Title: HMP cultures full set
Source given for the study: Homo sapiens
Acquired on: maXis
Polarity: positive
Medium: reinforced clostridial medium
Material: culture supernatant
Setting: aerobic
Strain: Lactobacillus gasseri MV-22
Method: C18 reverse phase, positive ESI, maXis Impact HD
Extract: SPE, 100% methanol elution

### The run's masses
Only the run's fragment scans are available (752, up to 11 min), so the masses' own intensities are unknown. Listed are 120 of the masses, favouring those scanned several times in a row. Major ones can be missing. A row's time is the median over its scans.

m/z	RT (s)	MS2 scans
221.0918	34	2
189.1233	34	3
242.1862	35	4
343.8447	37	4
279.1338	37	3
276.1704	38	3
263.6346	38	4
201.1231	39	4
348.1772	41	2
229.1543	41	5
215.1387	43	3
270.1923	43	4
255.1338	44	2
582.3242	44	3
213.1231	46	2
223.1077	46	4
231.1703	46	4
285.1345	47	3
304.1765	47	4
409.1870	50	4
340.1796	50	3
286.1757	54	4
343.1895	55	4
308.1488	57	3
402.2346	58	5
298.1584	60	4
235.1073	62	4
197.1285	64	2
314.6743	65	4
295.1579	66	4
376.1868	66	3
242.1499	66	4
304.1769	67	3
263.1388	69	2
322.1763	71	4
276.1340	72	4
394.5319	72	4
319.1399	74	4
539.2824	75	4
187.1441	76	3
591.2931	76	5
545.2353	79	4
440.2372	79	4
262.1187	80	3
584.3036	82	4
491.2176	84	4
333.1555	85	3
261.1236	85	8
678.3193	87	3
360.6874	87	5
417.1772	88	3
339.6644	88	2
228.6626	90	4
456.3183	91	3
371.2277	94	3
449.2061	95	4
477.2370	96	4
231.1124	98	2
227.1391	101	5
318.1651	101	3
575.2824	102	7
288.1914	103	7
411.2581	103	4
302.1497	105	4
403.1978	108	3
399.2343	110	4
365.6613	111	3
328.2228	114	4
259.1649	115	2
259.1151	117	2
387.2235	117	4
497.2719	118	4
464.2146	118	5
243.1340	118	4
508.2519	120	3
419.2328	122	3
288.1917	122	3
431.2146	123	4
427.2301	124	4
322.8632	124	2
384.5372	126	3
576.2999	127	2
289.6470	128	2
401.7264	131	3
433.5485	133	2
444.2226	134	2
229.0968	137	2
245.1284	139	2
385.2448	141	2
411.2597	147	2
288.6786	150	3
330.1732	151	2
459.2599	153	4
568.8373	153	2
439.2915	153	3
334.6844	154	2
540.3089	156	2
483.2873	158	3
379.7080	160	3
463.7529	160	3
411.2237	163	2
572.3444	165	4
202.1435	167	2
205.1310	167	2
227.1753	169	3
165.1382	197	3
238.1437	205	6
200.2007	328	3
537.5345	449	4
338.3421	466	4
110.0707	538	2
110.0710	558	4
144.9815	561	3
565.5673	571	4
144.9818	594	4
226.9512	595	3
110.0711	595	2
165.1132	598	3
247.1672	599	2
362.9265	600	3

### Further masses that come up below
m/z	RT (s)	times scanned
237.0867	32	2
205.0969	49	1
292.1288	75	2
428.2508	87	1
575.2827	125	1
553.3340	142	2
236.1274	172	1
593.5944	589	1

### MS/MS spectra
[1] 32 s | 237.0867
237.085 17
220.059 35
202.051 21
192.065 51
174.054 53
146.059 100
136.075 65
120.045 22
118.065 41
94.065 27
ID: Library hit: Formylkynurenine; C11H12N2O4; [M+H]+; NC(CC(=O)c1ccccc1NC=O)C(=O)O. A positional isomer or stereoisomer could give the same spectrum.
Peaks: 94.065: C6H8N+ | 118.065: C8H8N+ | 120.045: C7H6NO+ | 136.075: C8H10NO+ | 146.059: C9H8NO+ | 174.054: C10H8NO2+ | 192.065: C10H10NO3+ | 220.059: C11H10NO4+ | 237.085: precursor

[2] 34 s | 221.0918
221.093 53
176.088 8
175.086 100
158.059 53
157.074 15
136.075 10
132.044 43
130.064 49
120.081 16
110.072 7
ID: Tentatively Oxindolylalanine, NC(CC1C(=O)Nc2ccccc21)C(=O)O (C11H12N2O3, [M+H]+). (p = 0.51).
Peaks: 130.064: C9H8N+ | 132.044: C8H6NO+ | 136.075: C8H10NO+ | 157.074: C10H9N2+ | 158.059: C10H8NO+ | 175.086: C10H11N2O+ | 221.093: precursor
Structure candidates for C11H12N2O3 [M+H]+, most likely first: Oxindolylalanine, NC(CC1C(=O)Nc2ccccc21)C(=O)O 0.51 | 2-(3-amino-2-oxo-3,4-dihydro-1H-quinolin-4-yl)acetic acid, NC1C(=O)Nc2ccccc2C1CC(=O)O 0.04 | other 0.45

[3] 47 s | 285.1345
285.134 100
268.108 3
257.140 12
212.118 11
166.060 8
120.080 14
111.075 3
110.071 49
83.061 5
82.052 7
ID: Likely CYCLO(-HIS-PHE), O=C1NC(Cc2cnc[nH]2)C(=O)NC1Cc1ccccc1 or a close isomer (C15H16N4O2, [M+H]+). (p = 0.70).
Peaks: 83.061: C4H7N2+ | 110.071: C5H8N3+ | 166.060: C7H8N3O2+ | 212.118: C13H14N3+ | 257.140: C14H17N4O+ | 268.108: C15H14N3O2+ | 285.134: precursor

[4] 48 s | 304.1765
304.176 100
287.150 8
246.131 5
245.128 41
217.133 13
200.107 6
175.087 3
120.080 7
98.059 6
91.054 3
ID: Likely N=C(N)NCCCC1NC(=O)C(Cc2ccccc2)NC1=O or a close isomer (C15H21N5O2, [M+H]+). (p = 0.75).
Peaks: 91.054: C7H7+ | 98.059: C5H8NO+ | 175.087: C10H11N2O+ | 200.107: C13H14NO+ | 217.133: C13H17N2O+ | 245.128: C14H17N2O2+ | 287.150: C15H19N4O2+ | 304.176: precursor

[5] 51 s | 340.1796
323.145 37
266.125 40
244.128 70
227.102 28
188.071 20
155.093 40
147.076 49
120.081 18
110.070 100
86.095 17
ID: [M+H]+ of C18H21N5O2; a weak lead is Alogliptin, Cn1c(=O)cc(N2CCCC(N)C2)n(Cc2ccccc2C#N)c1=O or something close to it. A better scan would help confirm this. (p = 0.67).
Peaks: 86.095: C5H12N+ | 110.070: C5H8N3+ | 155.093: C6H11N4O+ | 188.071: C11H10NO2+
Structure candidates for C18H21N5O2 [M+H]+, most likely first: Alogliptin, Cn1c(=O)cc(N2CCCC(N)C2)n(Cc2ccccc2C#N)c1=O 0.38 | other 0.62

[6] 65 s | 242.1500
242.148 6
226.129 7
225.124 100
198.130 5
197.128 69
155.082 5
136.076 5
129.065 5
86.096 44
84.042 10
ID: [M+H]+ of C11H19N3O3; a weak lead is CC(C)CC1NC(=O)C(CCC(N)=O)NC1=O or something close to it. (p = 0.61).
Peaks: 86.096: C5H12N+ | 129.065: C5H9N2O2+ | 136.076: C8H10NO+ | 155.082: C7H11N2O2+ | 197.128: C10H17N2O2+ | 225.124: C11H17N2O3+ | 242.148: precursor

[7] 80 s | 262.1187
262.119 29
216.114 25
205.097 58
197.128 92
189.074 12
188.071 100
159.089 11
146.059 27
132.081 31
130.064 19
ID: [M+H]+ of C13H15N3O3; a weak lead is Glycyl-tryptophan, NCC(=O)NC(Cc1c[nH]c2ccccc12)C(=O)O or something close to it. (p = 0.65).
Peaks: 130.064: C9H8N+ | 132.081: C9H10N+ | 146.059: C9H8NO+ | 188.071: C11H10NO2+ | 205.097: C11H13N2O2+ | 216.114: C12H14N3O+ | 262.119: precursor

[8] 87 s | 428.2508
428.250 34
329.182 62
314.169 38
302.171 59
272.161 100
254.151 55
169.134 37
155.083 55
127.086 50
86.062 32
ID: [M+H]+ of C19H33N5O6; a weak lead is CC(C)C(N)C(=O)N1CCCC1C(=O)NCC(=O)NC(C(=O)NCC(=O)O)C(C)C or something close to it. (p = 0.51).
Peaks: 127.086: C6H11N2O+ | 169.134: C9H17N2O+ | 302.171: C13H24N3O5+ | 314.169: C14H24N3O5+
Structure candidates for C19H33N5O6 [M+H]+, most likely first: CC(C)C(N)C(=O)N1CCCC1C(=O)NCC(=O)NC(C(=O)NCC(=O)O)C(C)C 0.18 | CC(C)C(N)C(=O)NCC(=O)N1CCCC1C(=O)NC(C(=O)NCC(=O)O)C(C)C (in silico) 0.06 | other 0.76

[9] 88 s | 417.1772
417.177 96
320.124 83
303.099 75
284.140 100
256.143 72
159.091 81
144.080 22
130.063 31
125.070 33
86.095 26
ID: Likely O=C(O)CC(NC(=O)C(Cc1c[nH]c2ccccc12)NC(=O)C1CCCN1)C(=O)O or a close isomer (C20H24N4O6, [M+H]+). (p = 0.73).
Peaks: 86.095: C5H12N+ | 125.070: C6H9N2O+ | 130.063: C9H8N+ | 144.080: C10H10N+ | 159.091: C10H11N2+ | 256.143: C15H18N3O+ | 303.099: C18H13N3O2+• | 417.177: precursor

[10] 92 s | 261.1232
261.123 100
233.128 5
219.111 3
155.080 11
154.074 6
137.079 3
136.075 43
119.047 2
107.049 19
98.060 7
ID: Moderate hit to cyclo(tyrosyl-prolyl), O=C1C(Cc2ccc(O)cc2)N=C(O)C2CCCN12; C14H16N2O3 as [M+H]+. The formula is firmer than the structure.
Peaks: 98.060: C5H8NO+ | 107.049: C7H7O+ | 136.075: C8H10NO+ | 154.074: C7H10N2O2+• | 155.080: C7H11N2O2+ | 233.128: C13H17N2O2+ | 261.123: precursor

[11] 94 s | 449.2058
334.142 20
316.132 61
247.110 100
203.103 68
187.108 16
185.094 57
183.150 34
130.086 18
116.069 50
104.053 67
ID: Likely CSCCC(NC(=O)C(NC(=O)C(N)C(C)O)C(C)O)C(=O)N1CCCC1C(=O)O or a close isomer (C18H32N4O7S, [M+H]+). (p = 0.74).
Peaks: 104.053: C4H10NS+ | 116.069: C5H10NO2+ | 130.086: C6H12NO2+ | 183.150: C10H19N2O+ | 185.094: C11H11N3+• | 187.108: C8H15N2O3+ | 203.103: C8H15N2O4+ | 247.110: C10H19N2O3S+ | 316.132: C13H22N3O4S+ | 334.142: C13H24N3O5S+

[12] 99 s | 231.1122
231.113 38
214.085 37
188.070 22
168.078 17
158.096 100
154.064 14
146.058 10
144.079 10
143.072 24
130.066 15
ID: C13H14N2O2, [M+H]+: Tetrahydroharman-3-carboxylic acid or an isomer (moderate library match). CC1NC(C(=O)O)Cc2c1[nH]c1ccccc21.
Peaks: 130.066: C9H8N+ | 143.072: C10H9N+• | 154.064: C11H8N+ | 158.096: C11H12N+ | 188.070: C11H10NO2+ | 214.085: C13H12NO2+ | 231.113: precursor

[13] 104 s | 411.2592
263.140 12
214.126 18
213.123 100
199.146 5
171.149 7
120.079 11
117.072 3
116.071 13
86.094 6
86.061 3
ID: Likely CC(C)C(N)C(=O)NC(C(=O)N1CCCC1C(=O)N1CCCC1C(=O)O)C(C)C or a close isomer (C20H34N4O5, [M+H]+). (p = 0.74). Class: Polypeptides.
Peaks: 116.071: C5H10NO2+ | 171.149: C9H19N2O+ | 199.146: C15H19+ | 213.123: C10H17N2O3+ | 263.140: C14H19N2O3+

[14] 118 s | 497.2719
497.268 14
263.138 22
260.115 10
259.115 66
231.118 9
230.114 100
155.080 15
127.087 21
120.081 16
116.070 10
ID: [M+H]+ of C22H36N6O7; a weak lead is CCC(C)C(NC(=O)C1CCCN1C(=O)CN)C(=O)N1CCCC1C(=O)NC(CC(N)=O)C(=O)O or something close to it. (p = 0.51).
Peaks: 116.070: C5H10NO2+ | 127.087: C6H11N2O+ | 155.080: C7H11N2O2+ | 230.114: C9H16N3O4+ | 263.138: C14H19N2O3+ | 497.268: precursor
Structure candidates for C22H36N6O7 [M+H]+, most likely first: CCC(C)C(NC(=O)C1CCCN1C(=O)CN)C(=O)N1CCCC1C(=O)NC(CC(N)=O)C(=O)O 0.23 | CCC(C)C(NC(=O)CNC(=O)C1CCCN1)C(=O)N1CCCC1C(=O)NC(CC(N)=O)C(=O)O (in silico) 0.04 | CC(C)CC(NC(=O)C1CCCN1C(=O)CN)C(=O)N1CCCC1C(=O)NC(CC(N)=O)C(=O)O (in silico) 0.03 | other 0.70

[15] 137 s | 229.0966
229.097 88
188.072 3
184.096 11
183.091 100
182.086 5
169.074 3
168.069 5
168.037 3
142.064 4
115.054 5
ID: [M+H]+ of C13H12N2O2, probably CC1=NC(C(=O)O)Cc2c1[nH]c1ccccc21. (p = 0.72).
Peaks: 115.054: C9H7+ | 183.091: C12H11N2+ | 229.097: precursor
Structure candidates for C13H12N2O2 [M+H]+, most likely first: CC1=NC(C(=O)O)Cc2c1[nH]c1ccccc21 0.72 | other 0.28

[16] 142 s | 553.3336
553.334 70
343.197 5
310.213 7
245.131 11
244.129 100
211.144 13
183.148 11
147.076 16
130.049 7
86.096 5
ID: [M+H]+ of C26H44N6O7; a weak lead is CC(C)CC(N)C(=O)N1CCCC1C(=O)NC(C(=O)N1CCCC1C(=O)NC(CCC(N)=O)C(=O)O)C(C)C or something close to it. (p = 0.54).
Peaks: 86.096: C5H12N+ | 130.049: C5H8NO3+ | 147.076: C5H11N2O3+ | 183.148: C10H19N2O+ | 211.144: C11H19N2O2+ | 244.129: C10H18N3O4+ | 343.197: C15H27N4O5+ | 553.334: precursor

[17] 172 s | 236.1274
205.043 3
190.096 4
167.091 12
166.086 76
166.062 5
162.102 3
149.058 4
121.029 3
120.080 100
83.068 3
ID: [M+H]+, C13H17NO3, CCCC(=O)NC(Cc1ccccc1)C(=O)O, Phe-C4:0 [level 2].
Peaks: 149.058: C9H9O2+ | 166.086: C9H12NO2+

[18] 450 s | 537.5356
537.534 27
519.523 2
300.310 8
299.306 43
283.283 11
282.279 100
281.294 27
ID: [M+H]+ of C34H68N2O2; a weak lead is N-[2-(hexadecanoylamino)ethyl]hexadecanamide, CCCCCCCCCCCCCCCC(=O)NCCNC(=O)CCCCCCCCCCCCCCC or something close to it. (p = 0.68). Class: Fatty Acyls.
Peaks: 281.294: C18H37N2+ | 282.279: C18H36NO+ | 299.306: C18H39N2O+ | 537.534: precursor

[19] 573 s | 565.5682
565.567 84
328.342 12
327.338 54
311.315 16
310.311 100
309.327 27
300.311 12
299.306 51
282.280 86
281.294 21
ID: Likely N-[2-(hexadecanoylamino)ethyl]octadecanamide, CCCCCCCCCCCCCCCCCC(=O)NCCNC(=O)CCCCCCCCCCCCCCC or a close isomer (C36H72N2O2, [M+H]+). (p = 0.73). Class: Fatty Acyls.
Peaks: 281.294: C18H37N2+ | 282.280: C18H36NO+ | 299.306: C18H39N2O+ | 309.327: C20H41N2+ | 310.311: C20H40NO+ | 327.338: C20H43N2O+ | 565.567: precursor

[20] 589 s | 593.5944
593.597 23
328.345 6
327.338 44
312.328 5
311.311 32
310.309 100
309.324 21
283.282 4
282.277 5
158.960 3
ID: Likely CCCCCCCCCCCCCCCCCC(=O)NCCNC(=O)CCCCCCCCCCCCCCCCC or a close isomer (C38H76N2O2, [M+H]+). (p = 0.73).
Peaks: 282.277: C18H36NO+ | 309.324: C20H41N2+ | 310.309: C20H40NO+ | 327.338: C20H43N2O+ | 593.597: precursor

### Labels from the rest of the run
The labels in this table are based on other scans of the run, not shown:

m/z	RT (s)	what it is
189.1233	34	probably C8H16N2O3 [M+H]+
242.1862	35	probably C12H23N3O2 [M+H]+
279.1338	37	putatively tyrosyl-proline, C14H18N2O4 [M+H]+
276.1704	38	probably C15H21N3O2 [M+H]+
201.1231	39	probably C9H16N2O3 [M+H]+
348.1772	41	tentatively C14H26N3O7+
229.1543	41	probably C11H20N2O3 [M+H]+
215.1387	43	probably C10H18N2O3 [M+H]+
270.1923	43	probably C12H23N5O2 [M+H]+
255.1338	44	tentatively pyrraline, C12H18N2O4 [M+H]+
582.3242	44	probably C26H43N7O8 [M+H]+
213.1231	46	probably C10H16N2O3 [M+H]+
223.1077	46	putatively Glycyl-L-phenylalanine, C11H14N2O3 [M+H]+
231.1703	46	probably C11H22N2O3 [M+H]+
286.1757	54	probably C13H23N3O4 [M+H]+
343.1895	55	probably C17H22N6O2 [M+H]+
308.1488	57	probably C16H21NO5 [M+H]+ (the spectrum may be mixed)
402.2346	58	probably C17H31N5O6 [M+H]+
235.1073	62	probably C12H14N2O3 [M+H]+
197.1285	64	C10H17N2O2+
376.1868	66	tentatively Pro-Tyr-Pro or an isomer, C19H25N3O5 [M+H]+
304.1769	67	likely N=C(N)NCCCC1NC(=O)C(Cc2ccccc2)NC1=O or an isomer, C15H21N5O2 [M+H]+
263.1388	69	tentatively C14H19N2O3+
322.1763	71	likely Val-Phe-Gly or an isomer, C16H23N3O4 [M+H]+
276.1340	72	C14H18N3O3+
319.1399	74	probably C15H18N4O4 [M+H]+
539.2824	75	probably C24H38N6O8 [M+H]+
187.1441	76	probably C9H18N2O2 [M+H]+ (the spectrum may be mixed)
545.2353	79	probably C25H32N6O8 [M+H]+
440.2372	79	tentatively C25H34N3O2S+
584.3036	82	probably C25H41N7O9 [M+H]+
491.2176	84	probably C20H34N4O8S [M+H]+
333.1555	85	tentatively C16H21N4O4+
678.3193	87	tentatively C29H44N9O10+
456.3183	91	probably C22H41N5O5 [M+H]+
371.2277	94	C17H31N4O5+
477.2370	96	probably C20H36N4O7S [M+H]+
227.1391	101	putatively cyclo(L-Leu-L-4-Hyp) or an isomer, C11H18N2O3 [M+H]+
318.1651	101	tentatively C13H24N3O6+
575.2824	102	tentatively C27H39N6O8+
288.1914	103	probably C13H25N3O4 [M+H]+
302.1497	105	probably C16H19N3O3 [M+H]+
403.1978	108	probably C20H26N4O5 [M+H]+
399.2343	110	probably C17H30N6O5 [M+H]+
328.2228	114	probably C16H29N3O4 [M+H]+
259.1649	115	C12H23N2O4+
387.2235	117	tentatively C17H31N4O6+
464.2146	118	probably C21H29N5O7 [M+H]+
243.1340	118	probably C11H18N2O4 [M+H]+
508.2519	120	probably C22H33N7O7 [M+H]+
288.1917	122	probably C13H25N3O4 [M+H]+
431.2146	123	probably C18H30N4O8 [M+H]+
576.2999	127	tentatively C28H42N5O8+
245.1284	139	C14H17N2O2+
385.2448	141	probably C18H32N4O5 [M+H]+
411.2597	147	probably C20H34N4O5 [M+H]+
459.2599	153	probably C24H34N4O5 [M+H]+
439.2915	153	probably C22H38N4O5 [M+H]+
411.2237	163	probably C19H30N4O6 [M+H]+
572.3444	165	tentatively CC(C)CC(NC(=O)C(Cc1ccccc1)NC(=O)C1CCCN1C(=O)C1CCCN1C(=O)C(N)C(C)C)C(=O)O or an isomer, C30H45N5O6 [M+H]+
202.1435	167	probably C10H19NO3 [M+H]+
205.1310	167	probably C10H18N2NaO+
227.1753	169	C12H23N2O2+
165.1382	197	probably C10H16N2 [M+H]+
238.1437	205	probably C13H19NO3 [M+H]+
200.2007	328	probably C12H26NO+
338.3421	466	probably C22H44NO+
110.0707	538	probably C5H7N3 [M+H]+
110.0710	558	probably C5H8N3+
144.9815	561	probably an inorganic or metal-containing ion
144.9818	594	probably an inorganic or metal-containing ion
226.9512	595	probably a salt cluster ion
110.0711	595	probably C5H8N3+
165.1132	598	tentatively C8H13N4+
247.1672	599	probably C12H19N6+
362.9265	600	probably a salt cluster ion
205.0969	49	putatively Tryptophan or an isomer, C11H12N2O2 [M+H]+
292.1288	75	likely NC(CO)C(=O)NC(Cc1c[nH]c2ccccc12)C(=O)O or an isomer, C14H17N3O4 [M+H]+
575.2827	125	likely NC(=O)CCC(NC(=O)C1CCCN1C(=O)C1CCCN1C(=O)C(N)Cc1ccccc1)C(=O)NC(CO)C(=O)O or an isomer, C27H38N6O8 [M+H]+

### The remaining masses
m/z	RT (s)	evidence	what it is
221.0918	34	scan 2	tentatively Oxindolylalanine, C11H12N2O3 [M+H]+
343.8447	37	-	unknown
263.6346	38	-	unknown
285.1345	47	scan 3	likely CYCLO(-HIS-PHE) or an isomer, C15H16N4O2 [M+H]+
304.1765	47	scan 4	likely N=C(N)NCCCC1NC(=O)C(Cc2ccccc2)NC1=O or an isomer, C15H21N5O2 [M+H]+
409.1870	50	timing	probably [2M+H]+ of the molecule that gives 205.0969 (putatively Tryptophan or an isomer)
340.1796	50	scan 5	tentatively Alogliptin or an isomer, C18H21N5O2 [M+H]+
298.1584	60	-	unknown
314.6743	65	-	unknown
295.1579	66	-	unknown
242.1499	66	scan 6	tentatively CC(C)CC1NC(=O)C(CCC(N)=O)NC1=O or an isomer, C11H19N3O3 [M+H]+
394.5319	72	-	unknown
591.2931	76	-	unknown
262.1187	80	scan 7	tentatively Glycyl-tryptophan or an isomer, C13H15N3O3 [M+H]+
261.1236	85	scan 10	tentatively cyclo(tyrosyl-prolyl) or an isomer, C14H16N2O3 [M+H]+
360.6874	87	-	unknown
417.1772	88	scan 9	likely O=C(O)CC(NC(=O)C(Cc1c[nH]c2ccccc12)NC(=O)C1CCCN1)C(=O)O or an isomer, C20H24N4O6 [M+H]+
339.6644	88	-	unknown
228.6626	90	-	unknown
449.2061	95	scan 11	likely CSCCC(NC(=O)C(NC(=O)C(N)C(C)O)C(C)O)C(=O)N1CCCC1C(=O)O or an isomer, C18H32N4O7S [M+H]+
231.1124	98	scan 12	tentatively Tetrahydroharman-3-carboxylic acid or an isomer, C13H14N2O2 [M+H]+
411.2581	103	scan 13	likely CC(C)C(N)C(=O)NC(C(=O)N1CCCC1C(=O)N1CCCC1C(=O)O)C(C)C or an isomer, C20H34N4O5 [M+H]+
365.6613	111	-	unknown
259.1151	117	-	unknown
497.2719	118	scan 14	tentatively CCC(C)C(NC(=O)C1CCCN1C(=O)CN)C(=O)N1CCCC1C(=O)NC(CC(N)=O)C(=O)O or an isomer, C22H36N6O7 [M+H]+
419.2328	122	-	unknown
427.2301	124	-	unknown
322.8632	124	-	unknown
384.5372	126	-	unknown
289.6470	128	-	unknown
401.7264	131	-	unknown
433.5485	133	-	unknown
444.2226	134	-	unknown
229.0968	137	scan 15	likely CC1=NC(C(=O)O)Cc2c1[nH]c1ccccc21, C13H12N2O2 [M+H]+
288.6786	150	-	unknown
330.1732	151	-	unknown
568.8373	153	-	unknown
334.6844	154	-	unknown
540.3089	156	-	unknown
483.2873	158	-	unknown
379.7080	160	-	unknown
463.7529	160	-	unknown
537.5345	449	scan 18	tentatively N-[2-(hexadecanoylamino)ethyl]hexadecanamide or an isomer, C34H68N2O2 [M+H]+, usually a lab contaminant
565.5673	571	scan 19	likely N-[2-(hexadecanoylamino)ethyl]octadecanamide or an isomer, C36H72N2O2 [M+H]+, usually a lab contaminant
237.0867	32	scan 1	putatively Formylkynurenine, C11H12N2O4 [M+H]+
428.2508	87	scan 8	tentatively CC(C)C(N)C(=O)N1CCCC1C(=O)NCC(=O)NC(C(=O)NCC(=O)O)C(C)C or an isomer, C19H33N5O6 [M+H]+
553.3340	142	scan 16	tentatively CC(C)CC(N)C(=O)N1CCCC1C(=O)NC(C(=O)N1CCCC1C(=O)NC(CCC(N)=O)C(=O)O)C(C)C or an isomer, C26H44N6O7 [M+H]+
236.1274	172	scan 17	putatively Phe-C4:0, C13H17NO3 [M+H]+
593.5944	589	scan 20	likely CCCCCCCCCCCCCCCCCC(=O)NCCNC(=O)CCCCCCCCCCCCCCCCC or an isomer, C38H76N2O2 [M+H]+, usually a lab contaminant

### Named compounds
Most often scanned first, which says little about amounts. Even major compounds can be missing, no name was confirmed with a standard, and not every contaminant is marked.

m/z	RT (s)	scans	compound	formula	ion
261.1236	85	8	tentatively cyclo(tyrosyl-prolyl) or an isomer	C14H16N2O3	[M+H]+
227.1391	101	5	putatively cyclo(L-Leu-L-4-Hyp) or an isomer	C11H18N2O3	[M+H]+
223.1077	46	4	putatively Glycyl-L-phenylalanine	C11H14N2O3	[M+H]+
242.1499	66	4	tentatively CC(C)CC1NC(=O)C(CCC(N)=O)NC1=O or an isomer	C11H19N3O3	[M+H]+
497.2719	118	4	tentatively CCC(C)C(NC(=O)C1CCCN1C(=O)CN)C(=O)N1CCCC1C(=O)NC(CC(N)=O)C(=O)O or an isomer	C22H36N6O7	[M+H]+
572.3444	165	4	tentatively CC(C)CC(NC(=O)C(Cc1ccccc1)NC(=O)C1CCCN1C(=O)C1CCCN1C(=O)C(N)C(C)C)C(=O)O or an isomer	C30H45N5O6	[M+H]+
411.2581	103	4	likely CC(C)C(N)C(=O)NC(C(=O)N1CCCC1C(=O)N1CCCC1C(=O)O)C(C)C or an isomer	C20H34N4O5	[M+H]+
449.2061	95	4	likely CSCCC(NC(=O)C(NC(=O)C(N)C(C)O)C(C)O)C(=O)N1CCCC1C(=O)O or an isomer	C18H32N4O7S	[M+H]+
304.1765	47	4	likely N=C(N)NCCCC1NC(=O)C(Cc2ccccc2)NC1=O or an isomer	C15H21N5O2	[M+H]+
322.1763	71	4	likely Val-Phe-Gly or an isomer	C16H23N3O4	[M+H]+
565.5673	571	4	likely N-[2-(hexadecanoylamino)ethyl]octadecanamide or an isomer, usually a lab contaminant	C36H72N2O2	[M+H]+
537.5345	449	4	tentatively N-[2-(hexadecanoylamino)ethyl]hexadecanamide or an isomer, usually a lab contaminant	C34H68N2O2	[M+H]+
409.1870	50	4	putatively Tryptophan or an isomer	C11H12N2O2	probably [2M+H]+
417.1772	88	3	likely O=C(O)CC(NC(=O)C(Cc1c[nH]c2ccccc12)NC(=O)C1CCCN1)C(=O)O or an isomer	C20H24N4O6	[M+H]+
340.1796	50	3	tentatively Alogliptin or an isomer	C18H21N5O2	[M+H]+
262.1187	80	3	tentatively Glycyl-tryptophan or an isomer	C13H15N3O3	[M+H]+
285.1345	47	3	likely CYCLO(-HIS-PHE) or an isomer	C15H16N4O2	[M+H]+
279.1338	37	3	putatively tyrosyl-proline	C14H18N2O4	[M+H]+
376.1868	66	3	tentatively Pro-Tyr-Pro or an isomer	C19H25N3O5	[M+H]+
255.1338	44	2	tentatively pyrraline	C12H18N2O4	[M+H]+
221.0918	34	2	tentatively Oxindolylalanine	C11H12N2O3	[M+H]+
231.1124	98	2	tentatively Tetrahydroharman-3-carboxylic acid or an isomer	C13H14N2O2	[M+H]+
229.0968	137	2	likely CC1=NC(C(=O)O)Cc2c1[nH]c1ccccc21	C13H12N2O2	[M+H]+
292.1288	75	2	likely NC(CO)C(=O)NC(Cc1c[nH]c2ccccc12)C(=O)O or an isomer	C14H17N3O4	[M+H]+
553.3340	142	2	tentatively CC(C)CC(N)C(=O)N1CCCC1C(=O)NC(C(=O)N1CCCC1C(=O)NC(CCC(N)=O)C(=O)O)C(C)C or an isomer	C26H44N6O7	[M+H]+
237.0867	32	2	putatively Formylkynurenine	C11H12N2O4	[M+H]+
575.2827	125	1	likely NC(=O)CCC(NC(=O)C1CCCN1C(=O)C1CCCN1C(=O)C(N)Cc1ccccc1)C(=O)NC(CO)C(=O)O or an isomer	C27H38N6O8	[M+H]+
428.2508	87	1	tentatively CC(C)C(N)C(=O)N1CCCC1C(=O)NCC(=O)NC(C(=O)NCC(=O)O)C(C)C or an isomer	C19H33N5O6	[M+H]+
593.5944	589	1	likely CCCCCCCCCCCCCCCCCC(=O)NCCNC(=O)CCCCCCCCCCCCCCCCC or an isomer, usually a lab contaminant	C38H76N2O2	[M+H]+
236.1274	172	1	putatively Phe-C4:0	C13H17NO3	[M+H]+